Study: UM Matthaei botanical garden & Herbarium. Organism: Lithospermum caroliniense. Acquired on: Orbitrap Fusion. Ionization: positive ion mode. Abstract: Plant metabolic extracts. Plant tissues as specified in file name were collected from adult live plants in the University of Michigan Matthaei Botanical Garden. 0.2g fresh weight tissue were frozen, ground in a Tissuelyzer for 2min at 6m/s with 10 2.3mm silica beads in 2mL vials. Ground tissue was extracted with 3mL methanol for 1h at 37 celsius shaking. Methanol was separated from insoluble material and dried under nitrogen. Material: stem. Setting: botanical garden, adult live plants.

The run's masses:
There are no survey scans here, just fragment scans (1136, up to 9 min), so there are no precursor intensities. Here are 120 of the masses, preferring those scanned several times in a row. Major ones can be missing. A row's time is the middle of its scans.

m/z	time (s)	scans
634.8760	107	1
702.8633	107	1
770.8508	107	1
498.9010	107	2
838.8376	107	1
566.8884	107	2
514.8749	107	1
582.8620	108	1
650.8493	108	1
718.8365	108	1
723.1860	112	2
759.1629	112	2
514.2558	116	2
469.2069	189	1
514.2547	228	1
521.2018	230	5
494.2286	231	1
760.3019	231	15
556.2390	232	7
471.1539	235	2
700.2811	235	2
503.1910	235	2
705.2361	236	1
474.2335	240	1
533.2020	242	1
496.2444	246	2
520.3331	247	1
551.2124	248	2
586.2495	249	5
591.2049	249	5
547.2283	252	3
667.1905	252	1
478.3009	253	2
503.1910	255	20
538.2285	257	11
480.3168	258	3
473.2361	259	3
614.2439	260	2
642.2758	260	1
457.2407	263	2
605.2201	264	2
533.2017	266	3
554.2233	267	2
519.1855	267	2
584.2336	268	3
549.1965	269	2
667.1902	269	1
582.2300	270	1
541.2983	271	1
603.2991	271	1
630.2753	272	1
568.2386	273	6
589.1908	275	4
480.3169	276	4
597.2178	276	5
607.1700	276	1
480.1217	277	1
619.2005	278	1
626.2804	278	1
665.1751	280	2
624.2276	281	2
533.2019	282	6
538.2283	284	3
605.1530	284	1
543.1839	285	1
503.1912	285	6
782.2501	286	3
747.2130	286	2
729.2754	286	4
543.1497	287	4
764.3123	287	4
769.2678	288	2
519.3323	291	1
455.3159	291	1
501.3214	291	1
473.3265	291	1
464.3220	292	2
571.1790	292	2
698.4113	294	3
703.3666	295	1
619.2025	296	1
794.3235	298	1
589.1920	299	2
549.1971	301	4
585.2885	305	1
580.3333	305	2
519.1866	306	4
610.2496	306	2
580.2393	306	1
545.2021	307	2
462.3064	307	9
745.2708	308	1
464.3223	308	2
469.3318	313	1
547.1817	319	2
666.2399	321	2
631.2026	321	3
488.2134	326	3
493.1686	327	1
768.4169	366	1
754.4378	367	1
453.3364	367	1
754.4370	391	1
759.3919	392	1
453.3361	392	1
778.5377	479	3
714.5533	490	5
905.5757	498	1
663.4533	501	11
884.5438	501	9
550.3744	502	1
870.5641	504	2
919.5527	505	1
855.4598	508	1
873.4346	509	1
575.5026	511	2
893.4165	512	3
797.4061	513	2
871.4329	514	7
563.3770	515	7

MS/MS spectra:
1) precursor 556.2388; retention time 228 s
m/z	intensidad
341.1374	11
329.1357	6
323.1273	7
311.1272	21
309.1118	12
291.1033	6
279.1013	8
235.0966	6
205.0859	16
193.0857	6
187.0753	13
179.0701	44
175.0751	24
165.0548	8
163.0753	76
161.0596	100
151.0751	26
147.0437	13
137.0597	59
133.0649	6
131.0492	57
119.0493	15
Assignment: [M+NH4]+ of C26H34O12; a weak lead is COc1cc(C(OC2OC(CO)C(O)C(O)C2O)C(CO)Oc2ccc(C=CCO)cc2OC)ccc1O or something close to it.
Peaks:
119.0493: C8H7O+
131.0492: C9H7O+
133.0649: C9H9O+
137.0597: C8H9O2+
147.0437: C9H7O2+
151.0751: C9H11O2+
161.0596: C10H9O2+
163.0753: C10H11O2+
165.0548: C9H9O3+
175.0751: C11H11O2+
179.0701: C10H11O3+
187.0753: C12H11O2+
193.0857: C11H13O3+
205.0859: C12H13O3+
235.0966: C13H15O4+
279.1013: C18H15O3+
291.1033: C19H15O3+

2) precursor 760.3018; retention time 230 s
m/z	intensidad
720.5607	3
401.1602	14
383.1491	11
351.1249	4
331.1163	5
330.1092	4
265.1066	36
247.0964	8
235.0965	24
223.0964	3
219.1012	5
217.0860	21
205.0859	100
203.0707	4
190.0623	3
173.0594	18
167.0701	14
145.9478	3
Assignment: Eleutheroside E, C34H46O18, [M+NH4]+, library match (level 2). SMILES COc1cc(C2OCC3C(c4cc(OC)c(OC5OC(CO)C(O)C(O)C5O)c(OC)c4)OCC23)cc(OC)c1OC1OC(CO)C(O)C(O)C1O Stereochemistry is not determined.
Peaks:
167.0701: C9H11O3+
173.0594: C11H9O2+
203.0707: C12H11O3+
205.0859: C12H13O3+
217.0860: C13H13O3+
219.1012: C13H15O3+
235.0965: C13H15O4+
247.0964: C14H15O4+
265.1066: C14H17O5+
331.1163: C18H19O6+
383.1491: C22H23O6+
401.1602: C22H25O7+

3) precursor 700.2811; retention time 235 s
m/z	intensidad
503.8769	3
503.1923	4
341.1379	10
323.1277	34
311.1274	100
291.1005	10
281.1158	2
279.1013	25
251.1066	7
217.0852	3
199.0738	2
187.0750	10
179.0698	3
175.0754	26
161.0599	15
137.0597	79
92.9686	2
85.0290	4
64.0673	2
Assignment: [M+NH4]+ of C32H42O16; a weak lead is COc1cc(C2Oc3c(OC)cc(C=CCOC4OC(CO)C(O)C(O)C4O)cc3C2CO)ccc1OC1OC(CO)C(O)C(O)C1O or something close to it. Likely class: 2-arylbenzofuran flavonoids.
Peaks:
137.0597: C8H9O2+
161.0599: C10H9O2+
175.0754: C11H11O2+
187.0750: C12H11O2+
251.1066: C17H15O2+
279.1013: C18H15O3+
291.1005: C19H15O3+
311.1274: C19H19O4+
323.1277: C20H19O4+
341.1379: C20H21O5+

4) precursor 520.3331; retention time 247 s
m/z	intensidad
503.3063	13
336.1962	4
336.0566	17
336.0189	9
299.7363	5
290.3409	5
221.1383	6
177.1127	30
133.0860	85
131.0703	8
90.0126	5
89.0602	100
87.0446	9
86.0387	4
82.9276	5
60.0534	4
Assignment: [M+NH4]+ of C22H46O12. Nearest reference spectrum undecaethylene glycol, C(COCCOCCOCCOCCOCCOCCOCCOCCO)OCCOCCO; the fit is partial, so an isomer is as likely.
Peaks:
87.0446: C4H7O2+
89.0602: C4H9O2+
131.0703: C6H11O3+
133.0860: C6H13O3+
177.1127: C8H17O4+
221.1383: C10H21O5+
503.3063: C22H47O12+ (loss of NH3)

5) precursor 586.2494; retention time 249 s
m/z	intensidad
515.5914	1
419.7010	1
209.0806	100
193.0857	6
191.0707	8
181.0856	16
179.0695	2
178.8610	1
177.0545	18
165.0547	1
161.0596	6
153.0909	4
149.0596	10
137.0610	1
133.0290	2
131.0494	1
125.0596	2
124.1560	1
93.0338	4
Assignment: [M+NH4]+ of C27H36O13; a weak lead is Citrusin B, COc1cc(C(O)C(CO)Oc2c(OC)cc(C=CCO)cc2OC)ccc1OC1OC(CO)C(O)C(O)C1O or something close to it.
Chance of each structure for C27H36O13 [M+NH4]+:
Citrusin B, COc1cc(C(O)C(CO)Oc2c(OC)cc(C=CCO)cc2OC)ccc1OC1OC(CO)C(O)C(O)C1O 0.30
Guaiacylglycerol beta-sinapyl ether 7-O-glucoside, COc1cc(C(OC2OC(CO)C(O)C(O)C2O)C(CO)Oc2c(OC)cc(C=CCO)cc2OC)ccc1O 0.11
COc1cc(C(O)C(CO)Oc2c(OC)cc(C=CCOC3OC(CO)C(O)C(O)C3O)cc2OC)ccc1O 0.03
not listed 0.56
Peaks:
149.0596: C9H9O2+
153.0909: C9H13O2+
161.0596: C10H9O2+
177.0545: C10H9O3+
181.0856: C10H13O3+
191.0707: C11H11O3+
193.0857: C11H13O3+
209.0806: C11H13O4+

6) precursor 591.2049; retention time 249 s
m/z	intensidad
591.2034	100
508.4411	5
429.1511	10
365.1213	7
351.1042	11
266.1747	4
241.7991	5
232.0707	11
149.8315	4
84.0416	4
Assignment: Comes out with scan 5, and together they fit one molecule, C27H36O13, as [M+NH4]+ there and [M+Na]+ here. So this ion is probably C27H36NaO13+.
Chance of each structure for C27H36O13 [M+Na]+:
Citrusin B, COc1cc(C(O)C(CO)Oc2c(OC)cc(C=CCO)cc2OC)ccc1OC1OC(CO)C(O)C(O)C1O 0.39
Guaiacylglycerol beta-sinapyl ether 7-O-glucoside, COc1cc(C(OC2OC(CO)C(O)C(O)C2O)C(CO)Oc2c(OC)cc(C=CCO)cc2OC)ccc1O 0.07
COc1cc(C(O)C(COC2OC(CO)C(O)C(O)C2O)Oc2c(OC)cc(CC=CO)cc2OC)ccc1O 0.04
not listed 0.50
Peaks:
232.0707: C11H13NaO4+•
351.1042: C15H20NaO8+
365.1213: C16H22NaO8+
429.1511: C21H26NaO8+ (loss of C6H10O5)
591.2034: precursor

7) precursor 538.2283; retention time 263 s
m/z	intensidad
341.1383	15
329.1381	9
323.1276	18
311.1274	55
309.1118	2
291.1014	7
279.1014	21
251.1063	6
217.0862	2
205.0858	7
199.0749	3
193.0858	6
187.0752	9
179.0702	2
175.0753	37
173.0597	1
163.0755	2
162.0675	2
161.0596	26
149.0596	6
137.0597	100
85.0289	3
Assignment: [M+NH4]+, C26H32O11, COc1cc(C2Oc3c(OC)cc(C=CCO)cc3C2CO)ccc1OC1OC(CO)C(O)C(O)C1O, Dehydrodiconiferyl alcohol 4-O-beta-D-glucopyranoside [level 2] A positional isomer or stereoisomer could give the same spectrum.
Peaks:
85.0289: C4H5O2+
137.0597: C8H9O2+
149.0596: C9H9O2+
161.0596: C10H9O2+
173.0597: C11H9O2+
175.0753: C11H11O2+
187.0752: C12H11O2+
193.0858: C11H13O3+
199.0749: C13H11O2+
205.0858: C12H13O3+
217.0862: C13H13O3+
251.1063: C17H15O2+
279.1014: C18H15O3+
291.1014: C19H15O3+
311.1274: C19H19O4+
329.1381: C19H21O5+
341.1383: C20H21O5+ (loss of C6H15NO6)

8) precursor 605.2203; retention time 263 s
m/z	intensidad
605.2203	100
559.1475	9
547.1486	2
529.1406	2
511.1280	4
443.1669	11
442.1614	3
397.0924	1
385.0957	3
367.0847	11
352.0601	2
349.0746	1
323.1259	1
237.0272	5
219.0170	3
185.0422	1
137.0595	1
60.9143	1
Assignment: [M+Na]+ of C28H38O13; a weak lead is 5,5'-Dimethoxylariciresinol 4-O-glucoside, COc1cc(CC2COC(c3cc(OC)c(OC4OC(CO)C(O)C(O)C4O)c(OC)c3)C2CO)cc(OC)c1O or something close to it.
Chance of each structure for C28H38O13 [M+Na]+:
5,5'-Dimethoxylariciresinol 4-O-glucoside, COc1cc(CC2COC(c3cc(OC)c(OC4OC(CO)C(O)C(O)C4O)c(OC)c3)C2CO)cc(OC)c1O 0.14
Tortoside B (Manglieside E), COc1cc(C2OCC(Cc3cc(OC)c(OC4OC(CO)C(O)C(O)C4O)c(OC)c3)C2CO)cc(OC)c1O 0.07
not listed 0.79
Peaks:
137.0595: C8H9O2+
185.0422: C6H10NaO5+
323.1259: C18H20NaO4+
349.0746: C11H18NaO11+
367.0847: C11H20NaO12+
385.0957: C11H22NaO13+
442.1614: C22H27NaO8+•
443.1669: C22H28NaO8+ (loss of C6H10O5)
605.2203: precursor

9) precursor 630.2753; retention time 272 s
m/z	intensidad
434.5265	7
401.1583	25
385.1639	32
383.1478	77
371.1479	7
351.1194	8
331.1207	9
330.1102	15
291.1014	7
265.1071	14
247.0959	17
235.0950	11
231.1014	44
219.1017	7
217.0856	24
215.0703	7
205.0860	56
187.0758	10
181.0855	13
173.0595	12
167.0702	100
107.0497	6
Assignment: [M+NH4]+ of C29H40O14; a weak lead is COc1cc(C(OC)C2COC(c3cc(OC)c(O)c(OC)c3)C2COC2OC(CO)C(O)C(O)C2O)cc(OC)c1O or something close to it. Likely class: Lignan glycosides.
Chance of each structure for C29H40O14 [M+NH4]+:
COc1cc(C(OC)C2COC(c3cc(OC)c(O)c(OC)c3)C2COC2OC(CO)C(O)C(O)C2O)cc(OC)c1O 0.41
COc1cc(C2OCC(C(OC)c3cc(OC)c(OC4OC(CO)C(O)C(O)C4O)c(OC)c3)C2CO)cc(OC)c1O (in silico) 0.04
not listed 0.55
Peaks:
107.0497: C7H7O+
167.0702: C9H11O3+
173.0595: C11H9O2+
181.0855: C10H13O3+
187.0758: C12H11O2+
205.0860: C12H13O3+
215.0703: C13H11O3+
217.0856: C13H13O3+
219.1017: C13H15O3+
231.1014: C14H15O3+
247.0959: C14H15O4+
265.1071: C14H17O5+
291.1014: C19H15O3+
330.1102: C18H18O6+•

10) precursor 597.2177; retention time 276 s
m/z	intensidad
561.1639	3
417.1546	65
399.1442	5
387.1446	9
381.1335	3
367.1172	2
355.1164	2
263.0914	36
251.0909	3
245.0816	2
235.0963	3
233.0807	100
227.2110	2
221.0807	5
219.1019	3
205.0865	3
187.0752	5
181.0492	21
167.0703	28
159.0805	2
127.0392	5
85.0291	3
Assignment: [M+H]+ of C28H36O14; a weak lead is COc1cc(C(=O)C2COC(c3cc(OC)c(OC4OC(CO)C(O)C(O)C4O)c(OC)c3)C2CO)cc(OC)c1O or something close to it.
Peaks:
127.0392: C6H7O3+
167.0703: C9H11O3+
181.0492: C9H9O4+
187.0752: C12H11O2+
221.0807: C12H13O4+
233.0807: C13H13O4+
263.0914: C14H15O5+
387.1446: C21H23O7+
399.1442: C22H23O7+ (loss of C6H14O7)
417.1546: C22H25O8+ (loss of C6H12O6)

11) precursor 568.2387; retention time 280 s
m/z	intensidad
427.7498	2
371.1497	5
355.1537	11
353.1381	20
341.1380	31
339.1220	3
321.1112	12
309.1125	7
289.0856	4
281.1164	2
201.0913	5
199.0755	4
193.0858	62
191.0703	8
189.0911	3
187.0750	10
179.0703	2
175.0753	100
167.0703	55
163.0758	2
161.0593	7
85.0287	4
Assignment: [M+NH4]+ of C27H34O12; a weak lead is COc1cc(C2Oc3c(OC)cc(C=CCO)cc3C2COC2OC(CO)C(O)C(O)C2O)cc(OC)c1O or something close to it. Likely class: 2-arylbenzofuran flavonoids.
Peaks:
161.0593: C10H9O2+
167.0703: C9H11O3+
175.0753: C11H11O2+
187.0750: C12H11O2+
191.0703: C11H11O3+
193.0858: C11H13O3+
201.0913: C13H13O2+
309.1125: C19H17O4+
341.1380: C20H21O5+
355.1537: C21H23O5+
371.1497: C21H23O6+ (loss of C6H15NO6)

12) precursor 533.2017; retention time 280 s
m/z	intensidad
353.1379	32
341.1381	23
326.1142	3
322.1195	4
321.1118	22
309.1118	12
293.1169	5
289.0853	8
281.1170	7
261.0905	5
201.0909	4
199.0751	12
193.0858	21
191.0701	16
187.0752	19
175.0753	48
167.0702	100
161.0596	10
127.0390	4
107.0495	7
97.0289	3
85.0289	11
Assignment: [M+H-H2O]+ of C27H34O12; a weak lead is COc1cc(C2Oc3c(OC)cc(C=CCO)cc3C2COC2OC(CO)C(O)C(O)C2O)cc(OC)c1O or something close to it.
Peaks:
85.0289: C4H5O2+
107.0495: C7H7O+
127.0390: C6H7O3+
161.0596: C10H9O2+
167.0702: C9H11O3+
175.0753: C11H11O2+
187.0752: C12H11O2+
191.0701: C11H11O3+
193.0858: C11H13O3+
199.0751: C13H11O2+
261.0905: C18H13O2+
281.1170: C18H17O3+
289.0853: C19H13O3+
293.1169: C19H17O3+
309.1118: C19H17O4+
321.1118: C20H17O4+
341.1381: C20H21O5+ (loss of C7H12O6)
353.1379: C21H21O5+ (loss of C6H12O6)

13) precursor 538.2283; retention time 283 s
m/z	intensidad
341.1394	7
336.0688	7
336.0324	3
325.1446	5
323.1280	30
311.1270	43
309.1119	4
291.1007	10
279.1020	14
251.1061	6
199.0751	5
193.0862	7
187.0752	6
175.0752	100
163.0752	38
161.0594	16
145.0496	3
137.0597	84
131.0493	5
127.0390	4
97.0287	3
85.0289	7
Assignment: [M+NH4]+ of C26H32O11; a weak lead is COc1cc(C2Oc3c(OC)cc(C=CCO)cc3C2COC2OC(CO)C(O)C(O)C2O)ccc1O or something close to it. Likely class: 2-arylbenzofuran flavonoids.
Peaks:
85.0289: C4H5O2+
127.0390: C6H7O3+
131.0493: C9H7O+
137.0597: C8H9O2+
161.0594: C10H9O2+
163.0752: C10H11O2+
175.0752: C11H11O2+
187.0752: C12H11O2+
193.0862: C11H13O3+
199.0751: C13H11O2+
251.1061: C17H15O2+
279.1020: C18H15O3+
291.1007: C19H15O3+
311.1270: C19H19O4+
325.1446: C20H21O4+
341.1394: C20H21O5+ (loss of C6H15NO6)

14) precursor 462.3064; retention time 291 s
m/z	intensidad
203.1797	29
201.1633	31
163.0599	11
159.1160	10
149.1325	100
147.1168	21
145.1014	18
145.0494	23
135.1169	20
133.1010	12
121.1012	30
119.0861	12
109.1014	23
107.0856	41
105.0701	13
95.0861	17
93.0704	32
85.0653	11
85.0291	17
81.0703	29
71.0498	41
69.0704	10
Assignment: Ion C23H44NO8+, likely [M+NH4]+ of C23H40O8; structure open.
Peaks:
69.0704: C5H9+
71.0498: C4H7O+
81.0703: C6H9+
85.0291: C4H5O2+
85.0653: C5H9O+
93.0704: C7H9+
95.0861: C7H11+
105.0701: C8H9+
107.0856: C8H11+
109.1014: C8H13+
119.0861: C9H11+
121.1012: C9H13+
133.1010: C10H13+
135.1169: C10H15+
145.0494: C6H9O4+
145.1014: C11H13+
147.1168: C11H15+
149.1325: C11H17+
159.1160: C12H15+
163.0599: C6H11O5+
201.1633: C15H21+
203.1797: C15H23+

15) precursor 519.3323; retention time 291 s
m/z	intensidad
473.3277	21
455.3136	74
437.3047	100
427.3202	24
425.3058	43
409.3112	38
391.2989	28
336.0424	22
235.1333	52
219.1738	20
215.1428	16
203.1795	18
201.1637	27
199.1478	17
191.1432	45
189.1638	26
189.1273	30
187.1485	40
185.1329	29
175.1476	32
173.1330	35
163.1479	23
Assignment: [M+H]+ of C30H46O7; a weak lead is CC1(C)CCC2(C(=O)O)CCC3(C)C(=CCC4C5(C)CC(O)C(O)C(C)(C(=O)O)C5CCC43C)C2C1O or something close to it.
Peaks:
163.1479: C12H19+
173.1330: C13H17+
175.1476: C13H19+
185.1329: C14H17+
187.1485: C14H19+
189.1273: C13H17O+
189.1638: C14H21+
191.1432: C13H19O+
199.1478: C15H19+
201.1637: C15H21+
203.1795: C15H23+
215.1428: C15H19O+
219.1738: C15H23O+
235.1333: C14H19O3+
391.2989: C28H39O+
409.3112: C28H41O2+ (loss of C2H6O5)
425.3058: C28H41O3+ (loss of C2H6O4)
427.3202: C28H43O3+ (loss of C2H4O4)
437.3047: C29H41O3+
455.3136: C29H43O4+ (loss of CH2O2 + H2O)
473.3277: C29H45O5+ (loss of CH2O2)

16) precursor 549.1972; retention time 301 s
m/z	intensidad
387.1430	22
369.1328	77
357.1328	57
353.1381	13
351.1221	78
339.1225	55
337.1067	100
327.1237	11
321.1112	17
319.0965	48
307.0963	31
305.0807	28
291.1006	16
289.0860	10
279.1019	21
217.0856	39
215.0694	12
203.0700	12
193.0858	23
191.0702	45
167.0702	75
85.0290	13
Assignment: [M+H]+ of C27H32O12; a weak lead is COc1cc(C2Oc3c(OC)cc(C=CC=O)cc3C2COC2OC(CO)C(O)C(O)C2O)cc(OC)c1O or something close to it.
Chance of each structure for C27H32O12 [M+H]+:
COc1cc(C2Oc3c(OC)cc(C=CC=O)cc3C2COC2OC(CO)C(O)C(O)C2O)cc(OC)c1O 0.27
not listed 0.73
Peaks:
85.0290: C4H5O2+
167.0702: C9H11O3+
191.0702: C11H11O3+
193.0858: C11H13O3+
203.0700: C12H11O3+
215.0694: C13H11O3+
217.0856: C13H13O3+
279.1019: C18H15O3+
289.0860: C19H13O3+
291.1006: C19H15O3+
307.0963: C19H15O4+
321.1112: C20H17O4+
327.1237: C19H19O5+
337.1067: C20H17O5+
339.1225: C20H19O5+
351.1221: C21H19O5+ (loss of C6H14O7)
353.1381: C21H21O5+ (loss of C6H12O7)
357.1328: C20H21O6+ (loss of C7H12O6)
369.1328: C21H21O6+ (loss of C6H12O6)
387.1430: C21H23O7+ (loss of C6H10O5)

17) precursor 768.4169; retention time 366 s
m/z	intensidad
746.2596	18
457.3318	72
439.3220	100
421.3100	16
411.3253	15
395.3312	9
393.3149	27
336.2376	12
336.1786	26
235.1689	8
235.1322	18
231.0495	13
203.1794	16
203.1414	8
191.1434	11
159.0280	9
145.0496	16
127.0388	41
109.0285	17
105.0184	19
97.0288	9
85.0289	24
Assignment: [M+NH4]+ of C39H58O14; probably CC1(C)CCC2(C(=O)O)CCC3(C)C(=CCC4C5(C)CC(O)C(O)C(C)(C(=O)OC6OC(COC(=O)CC(=O)O)C(O)C(O)C6O)C5CCC43C)C2C1 or a near isomer.
Chance of each structure for C39H58O14 [M+NH4]+:
CC1(C)CCC2(C(=O)O)CCC3(C)C(=CCC4C5(C)CC(O)C(O)C(C)(C(=O)OC6OC(COC(=O)CC(=O)O)C(O)C(O)C6O)C5CCC43C)C2C1 0.46
not listed 0.54
Peaks:
85.0289: C4H5O2+
97.0288: C5H5O2+
105.0184: C3H5O4+
109.0285: C6H5O2+
127.0388: C6H7O3+
145.0496: C6H9O4+
159.0280: C6H7O5+
191.1434: C13H19O+
203.1794: C15H23+
231.0495: C9H11O7+
235.1322: C14H19O3+
235.1689: C15H23O2+
336.2376: C16H34NO6+
393.3149: C28H41O+
395.3312: C28H43O+
411.3253: C28H43O2+
421.3100: C29H41O2+
439.3220: C29H43O3+
457.3318: C29H45O4+

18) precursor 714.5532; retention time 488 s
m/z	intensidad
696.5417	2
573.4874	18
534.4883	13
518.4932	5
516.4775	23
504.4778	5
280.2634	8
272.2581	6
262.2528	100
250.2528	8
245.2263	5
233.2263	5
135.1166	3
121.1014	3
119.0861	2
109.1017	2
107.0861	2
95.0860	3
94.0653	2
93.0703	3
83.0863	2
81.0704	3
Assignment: A weak lead: HexCer 34:2;O3, C40H75NO9, [M+H]+.
Peaks:
233.2263: C17H29+
245.2263: C18H29+
250.2528: C17H32N+
262.2528: C18H32N+
272.2581: C16H34NO2+
280.2634: C18H34NO+
504.4778: C33H62NO2+
516.4775: C34H62NO2+ (loss of C6H14O7)
518.4932: C34H64NO2+ (loss of C6H12O7)
534.4883: C34H64NO3+ (loss of C6H12O6)
573.4874: C37H65O4+

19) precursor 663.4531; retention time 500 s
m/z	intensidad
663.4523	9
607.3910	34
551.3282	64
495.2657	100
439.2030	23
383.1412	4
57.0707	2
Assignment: [M+H]+ of Tris(2,4-di-tert-butylphenyl)phosphate (C42H63O4P); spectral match. CC(C)(C)c1ccc(OP(=O)(Oc2ccc(C(C)(C)C)cc2C(C)(C)C)Oc2ccc(C(C)(C)C)cc2C(C)(C)C)c(C(C)(C)C)c1.
Peaks:
383.1412: C22H24O4P+
439.2030: C26H32O4P+
495.2657: C30H40O4P+ (loss of C12H24)
551.3282: C34H48O4P+ (loss of C8H16)
607.3910: C38H56O4P+ (loss of C4H8)
663.4523: precursor

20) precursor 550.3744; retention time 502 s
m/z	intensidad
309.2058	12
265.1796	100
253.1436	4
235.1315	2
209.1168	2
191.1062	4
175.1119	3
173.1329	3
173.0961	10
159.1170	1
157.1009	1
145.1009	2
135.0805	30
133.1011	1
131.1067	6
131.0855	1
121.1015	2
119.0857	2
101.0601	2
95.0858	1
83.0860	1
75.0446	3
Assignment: [M+NH4]+ of C31H48O7; best candidate, uncertain: CCCCOCCOCC(O)COc1ccc(C(C)(C)c2ccc(OCC(O)COCCCC)cc2)cc1.
Chance of each structure for C31H48O7 [M+NH4]+:
CCCCOCCOCC(O)COc1ccc(C(C)(C)c2ccc(OCC(O)COCCCC)cc2)cc1 0.65
CC(C)COCCOCC(O)COc1ccc(C(C)(C)c2ccc(OCC(O)COCC(C)C)cc2)cc1 (in silico) 0.03
not listed 0.32
Peaks:
131.1067: C7H15O2+
135.0805: C9H11O+
173.0961: C12H13O+
253.1436: C14H21O4+
265.1796: C16H25O3+
309.2058: C18H29O4+

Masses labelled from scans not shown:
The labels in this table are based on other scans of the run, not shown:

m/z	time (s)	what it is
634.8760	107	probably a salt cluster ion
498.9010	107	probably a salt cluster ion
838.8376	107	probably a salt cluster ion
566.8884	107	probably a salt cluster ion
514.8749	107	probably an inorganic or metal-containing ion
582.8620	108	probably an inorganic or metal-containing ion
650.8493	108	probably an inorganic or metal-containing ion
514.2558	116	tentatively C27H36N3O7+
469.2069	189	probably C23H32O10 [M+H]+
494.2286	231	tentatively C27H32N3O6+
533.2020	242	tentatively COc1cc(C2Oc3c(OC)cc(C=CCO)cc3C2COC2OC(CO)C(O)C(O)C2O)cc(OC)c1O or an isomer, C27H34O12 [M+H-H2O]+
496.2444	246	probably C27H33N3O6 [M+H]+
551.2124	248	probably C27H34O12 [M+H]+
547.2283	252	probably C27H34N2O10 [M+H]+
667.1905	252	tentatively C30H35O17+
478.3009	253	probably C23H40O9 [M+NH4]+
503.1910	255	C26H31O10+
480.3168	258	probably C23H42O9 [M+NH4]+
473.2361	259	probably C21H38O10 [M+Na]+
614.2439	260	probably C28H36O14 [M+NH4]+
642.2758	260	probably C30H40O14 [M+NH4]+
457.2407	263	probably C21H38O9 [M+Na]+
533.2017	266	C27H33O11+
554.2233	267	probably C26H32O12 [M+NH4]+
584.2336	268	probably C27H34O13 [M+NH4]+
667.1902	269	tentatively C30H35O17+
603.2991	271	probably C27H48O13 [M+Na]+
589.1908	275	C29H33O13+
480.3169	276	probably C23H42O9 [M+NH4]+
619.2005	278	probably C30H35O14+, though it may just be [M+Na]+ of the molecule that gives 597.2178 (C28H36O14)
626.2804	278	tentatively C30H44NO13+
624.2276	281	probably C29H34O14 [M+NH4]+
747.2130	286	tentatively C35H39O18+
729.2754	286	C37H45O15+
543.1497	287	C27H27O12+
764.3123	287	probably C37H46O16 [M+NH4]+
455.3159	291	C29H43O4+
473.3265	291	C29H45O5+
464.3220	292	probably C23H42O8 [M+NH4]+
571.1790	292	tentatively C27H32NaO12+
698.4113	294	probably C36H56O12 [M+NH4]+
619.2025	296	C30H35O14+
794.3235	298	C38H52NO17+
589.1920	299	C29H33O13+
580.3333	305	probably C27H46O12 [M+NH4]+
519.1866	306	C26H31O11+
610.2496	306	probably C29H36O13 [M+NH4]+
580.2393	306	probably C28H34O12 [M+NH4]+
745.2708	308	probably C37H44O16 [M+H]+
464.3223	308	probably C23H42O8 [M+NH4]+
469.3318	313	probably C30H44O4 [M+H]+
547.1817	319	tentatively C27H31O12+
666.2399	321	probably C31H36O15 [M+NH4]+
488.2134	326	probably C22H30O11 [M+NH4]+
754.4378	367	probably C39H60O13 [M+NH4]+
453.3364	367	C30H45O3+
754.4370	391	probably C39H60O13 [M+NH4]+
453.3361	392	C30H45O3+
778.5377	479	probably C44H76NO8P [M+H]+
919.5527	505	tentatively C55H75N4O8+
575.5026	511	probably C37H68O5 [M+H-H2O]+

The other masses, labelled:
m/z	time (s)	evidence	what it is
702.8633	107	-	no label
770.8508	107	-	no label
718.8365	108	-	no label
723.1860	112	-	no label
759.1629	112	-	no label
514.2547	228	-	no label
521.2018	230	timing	probably [M+H-H2O]+ of the molecule that gives 556.2390 (C26H34O12)
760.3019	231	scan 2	putatively Eleutheroside E or an isomer, C34H46O18 [M+NH4]+
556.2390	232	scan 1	tentatively COc1cc(C(OC2OC(CO)C(O)C(O)C2O)C(CO)Oc2ccc(C=CCO)cc2OC)ccc1O or an isomer, C26H34O12 [M+NH4]+
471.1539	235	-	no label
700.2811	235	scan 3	tentatively COc1cc(C2Oc3c(OC)cc(C=CCOC4OC(CO)C(O)C(O)C4O)cc3C2CO)ccc1OC1OC(CO)C(O)C(O)C1O or an isomer, C32H42O16 [M+NH4]+
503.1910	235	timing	probably [M+H-2H2O]+ of the molecule that gives 556.2390 (C26H34O12)
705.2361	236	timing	probably [M+Na]+ of the molecule that gives 700.2811 (C32H42O16)
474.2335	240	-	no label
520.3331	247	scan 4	tentatively undecaethylene glycol or an isomer, C22H46O12 [M+NH4]+, usually a lab contaminant
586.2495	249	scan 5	tentatively Citrusin B or an isomer, C27H36O13 [M+NH4]+
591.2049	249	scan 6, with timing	probably [M+Na]+ of the molecule that gives 586.2495 (tentatively Citrusin B or an isomer)
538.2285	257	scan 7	putatively Dehydrodiconiferyl alcohol 4-O-beta-D-glucopyranoside or an isomer, C26H32O11 [M+NH4]+
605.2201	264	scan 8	tentatively 5,5'-Dimethoxylariciresinol 4-O-glucoside or an isomer, C28H38O13 [M+Na]+
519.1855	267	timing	probably [M+H-H2O]+ of the molecule that gives 554.2233 (C26H32O12)
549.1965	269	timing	probably [M+H-H2O]+ of the molecule that gives 584.2336 (C27H34O13)
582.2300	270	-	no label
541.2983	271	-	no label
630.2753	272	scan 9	tentatively COc1cc(C(OC)C2COC(c3cc(OC)c(O)c(OC)c3)C2COC2OC(CO)C(O)C(O)C2O)cc(OC)c1O or an isomer, C29H40O14 [M+NH4]+
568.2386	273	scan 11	tentatively COc1cc(C2Oc3c(OC)cc(C=CCO)cc3C2COC2OC(CO)C(O)C(O)C2O)cc(OC)c1O or an isomer, C27H34O12 [M+NH4]+
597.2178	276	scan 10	tentatively COc1cc(C(=O)C2COC(c3cc(OC)c(OC4OC(CO)C(O)C(O)C4O)c(OC)c3)C2CO)cc(OC)c1O or an isomer, C28H36O14 [M+H]+
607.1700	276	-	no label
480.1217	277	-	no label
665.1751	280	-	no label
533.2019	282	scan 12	tentatively COc1cc(C2Oc3c(OC)cc(C=CCO)cc3C2COC2OC(CO)C(O)C(O)C2O)cc(OC)c1O or an isomer, C27H34O12 [M+H-H2O]+
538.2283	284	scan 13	tentatively COc1cc(C2Oc3c(OC)cc(C=CCO)cc3C2COC2OC(CO)C(O)C(O)C2O)ccc1O or an isomer, C26H32O11 [M+NH4]+
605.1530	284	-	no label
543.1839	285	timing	probably [M+Na]+ of the molecule that gives 538.2283 (C26H32O11)
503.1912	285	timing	probably [M+H-H2O]+ of the molecule that gives 538.2283 (C26H32O11)
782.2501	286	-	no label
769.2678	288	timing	probably [M+Na]+ of the molecule that gives 764.3123 (C37H46O16)
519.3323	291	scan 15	tentatively CC1(C)CCC2(C(=O)O)CCC3(C)C(=CCC4C5(C)CC(O)C(O)C(C)(C(=O)O)C5CCC43C)C2C1O or an isomer, C30H46O7 [M+H]+
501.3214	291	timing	probably [M+H-H2O]+ of the molecule that gives 519.3323 (C30H46O7)
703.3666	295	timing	probably [M+Na]+ of the molecule that gives 698.4113 (C36H56O12)
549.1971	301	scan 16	tentatively COc1cc(C2Oc3c(OC)cc(C=CC=O)cc3C2COC2OC(CO)C(O)C(O)C2O)cc(OC)c1O or an isomer, C27H32O12 [M+H]+
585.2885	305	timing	probably [M+Na]+ of the molecule that gives 580.3333 (C27H46O12)
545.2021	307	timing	probably [M+H-H2O]+ of the molecule that gives 580.2393 (C28H34O12)
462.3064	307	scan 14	probably C23H40O8 [M+NH4]+
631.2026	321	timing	probably [M+H-H2O]+ of the molecule that gives 666.2399 (C31H36O15)
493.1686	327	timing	probably [M+Na]+ of the molecule that gives 488.2134 (C22H30O11)
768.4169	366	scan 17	likely CC1(C)CCC2(C(=O)O)CCC3(C)C(=CCC4C5(C)CC(O)C(O)C(C)(C(=O)OC6OC(COC(=O)CC(=O)O)C(O)C(O)C6O)C5CCC43C)C2C1 or an isomer, C39H58O14 [M+NH4]+
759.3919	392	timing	probably [M+Na]+ of the molecule that gives 754.4370 (C39H60O13)
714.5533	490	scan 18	tentatively HexCer 34:2;O3, C40H75NO9 [M+H]+
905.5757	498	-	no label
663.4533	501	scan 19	putatively Tris(2,4-di-tert-butylphenyl)phosphate, C42H63O4P [M+H]+, usually a lab contaminant
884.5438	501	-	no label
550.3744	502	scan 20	tentatively CCCCOCCOCC(O)COc1ccc(C(C)(C)c2ccc(OCC(O)COCCCC)cc2)cc1, C31H48O7 [M+NH4]+, usually a lab contaminant
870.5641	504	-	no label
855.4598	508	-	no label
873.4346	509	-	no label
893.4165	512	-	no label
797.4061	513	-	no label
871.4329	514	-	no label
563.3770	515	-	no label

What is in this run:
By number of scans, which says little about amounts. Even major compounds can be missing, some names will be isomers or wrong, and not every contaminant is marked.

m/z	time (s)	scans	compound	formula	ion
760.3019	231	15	putatively Eleutheroside E or an isomer	C34H46O18	[M+NH4]+
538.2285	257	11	putatively Dehydrodiconiferyl alcohol 4-O-beta-D-glucopyranoside or an isomer	C26H32O11	[M+NH4]+
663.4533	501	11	putatively Tris(2,4-di-tert-butylphenyl)phosphate, usually a lab contaminant	C42H63O4P	[M+H]+
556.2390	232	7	tentatively COc1cc(C(OC2OC(CO)C(O)C(O)C2O)C(CO)Oc2ccc(C=CCO)cc2OC)ccc1O or an isomer	C26H34O12	[M+NH4]+
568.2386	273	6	tentatively COc1cc(C2Oc3c(OC)cc(C=CCO)cc3C2COC2OC(CO)C(O)C(O)C2O)cc(OC)c1O or an isomer	C27H34O12	[M+NH4]+
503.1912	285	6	tentatively COc1cc(C2Oc3c(OC)cc(C=CCO)cc3C2COC2OC(CO)C(O)C(O)C2O)ccc1O or an isomer	C26H32O11	probably [M+H-H2O]+
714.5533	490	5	tentatively HexCer 34:2;O3	C40H75NO9	[M+H]+
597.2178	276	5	tentatively COc1cc(C(=O)C2COC(c3cc(OC)c(OC4OC(CO)C(O)C(O)C4O)c(OC)c3)C2CO)cc(OC)c1O or an isomer	C28H36O14	[M+H]+
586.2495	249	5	tentatively Citrusin B or an isomer	C27H36O13	[M+NH4]+
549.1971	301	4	tentatively COc1cc(C2Oc3c(OC)cc(C=CC=O)cc3C2COC2OC(CO)C(O)C(O)C2O)cc(OC)c1O or an isomer	C27H32O12	[M+H]+
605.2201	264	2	tentatively 5,5'-Dimethoxylariciresinol 4-O-glucoside or an isomer	C28H38O13	[M+Na]+
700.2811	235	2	tentatively COc1cc(C2Oc3c(OC)cc(C=CCOC4OC(CO)C(O)C(O)C4O)cc3C2CO)ccc1OC1OC(CO)C(O)C(O)C1O or an isomer	C32H42O16	[M+NH4]+
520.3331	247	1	tentatively undecaethylene glycol or an isomer, usually a lab contaminant	C22H46O12	[M+NH4]+
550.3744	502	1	tentatively CCCCOCCOCC(O)COc1ccc(C(C)(C)c2ccc(OCC(O)COCCCC)cc2)cc1, usually a lab contaminant	C31H48O7	[M+NH4]+
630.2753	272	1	tentatively COc1cc(C(OC)C2COC(c3cc(OC)c(O)c(OC)c3)C2COC2OC(CO)C(O)C(O)C2O)cc(OC)c1O or an isomer	C29H40O14	[M+NH4]+
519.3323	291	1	tentatively CC1(C)CCC2(C(=O)O)CCC3(C)C(=CCC4C5(C)CC(O)C(O)C(C)(C(=O)O)C5CCC43C)C2C1O or an isomer	C30H46O7	[M+H]+
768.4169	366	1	likely CC1(C)CCC2(C(=O)O)CCC3(C)C(=CCC4C5(C)CC(O)C(O)C(C)(C(=O)OC6OC(COC(=O)CC(=O)O)C(O)C(O)C6O)C5CCC43C)C2C1 or an isomer	C39H58O14	[M+NH4]+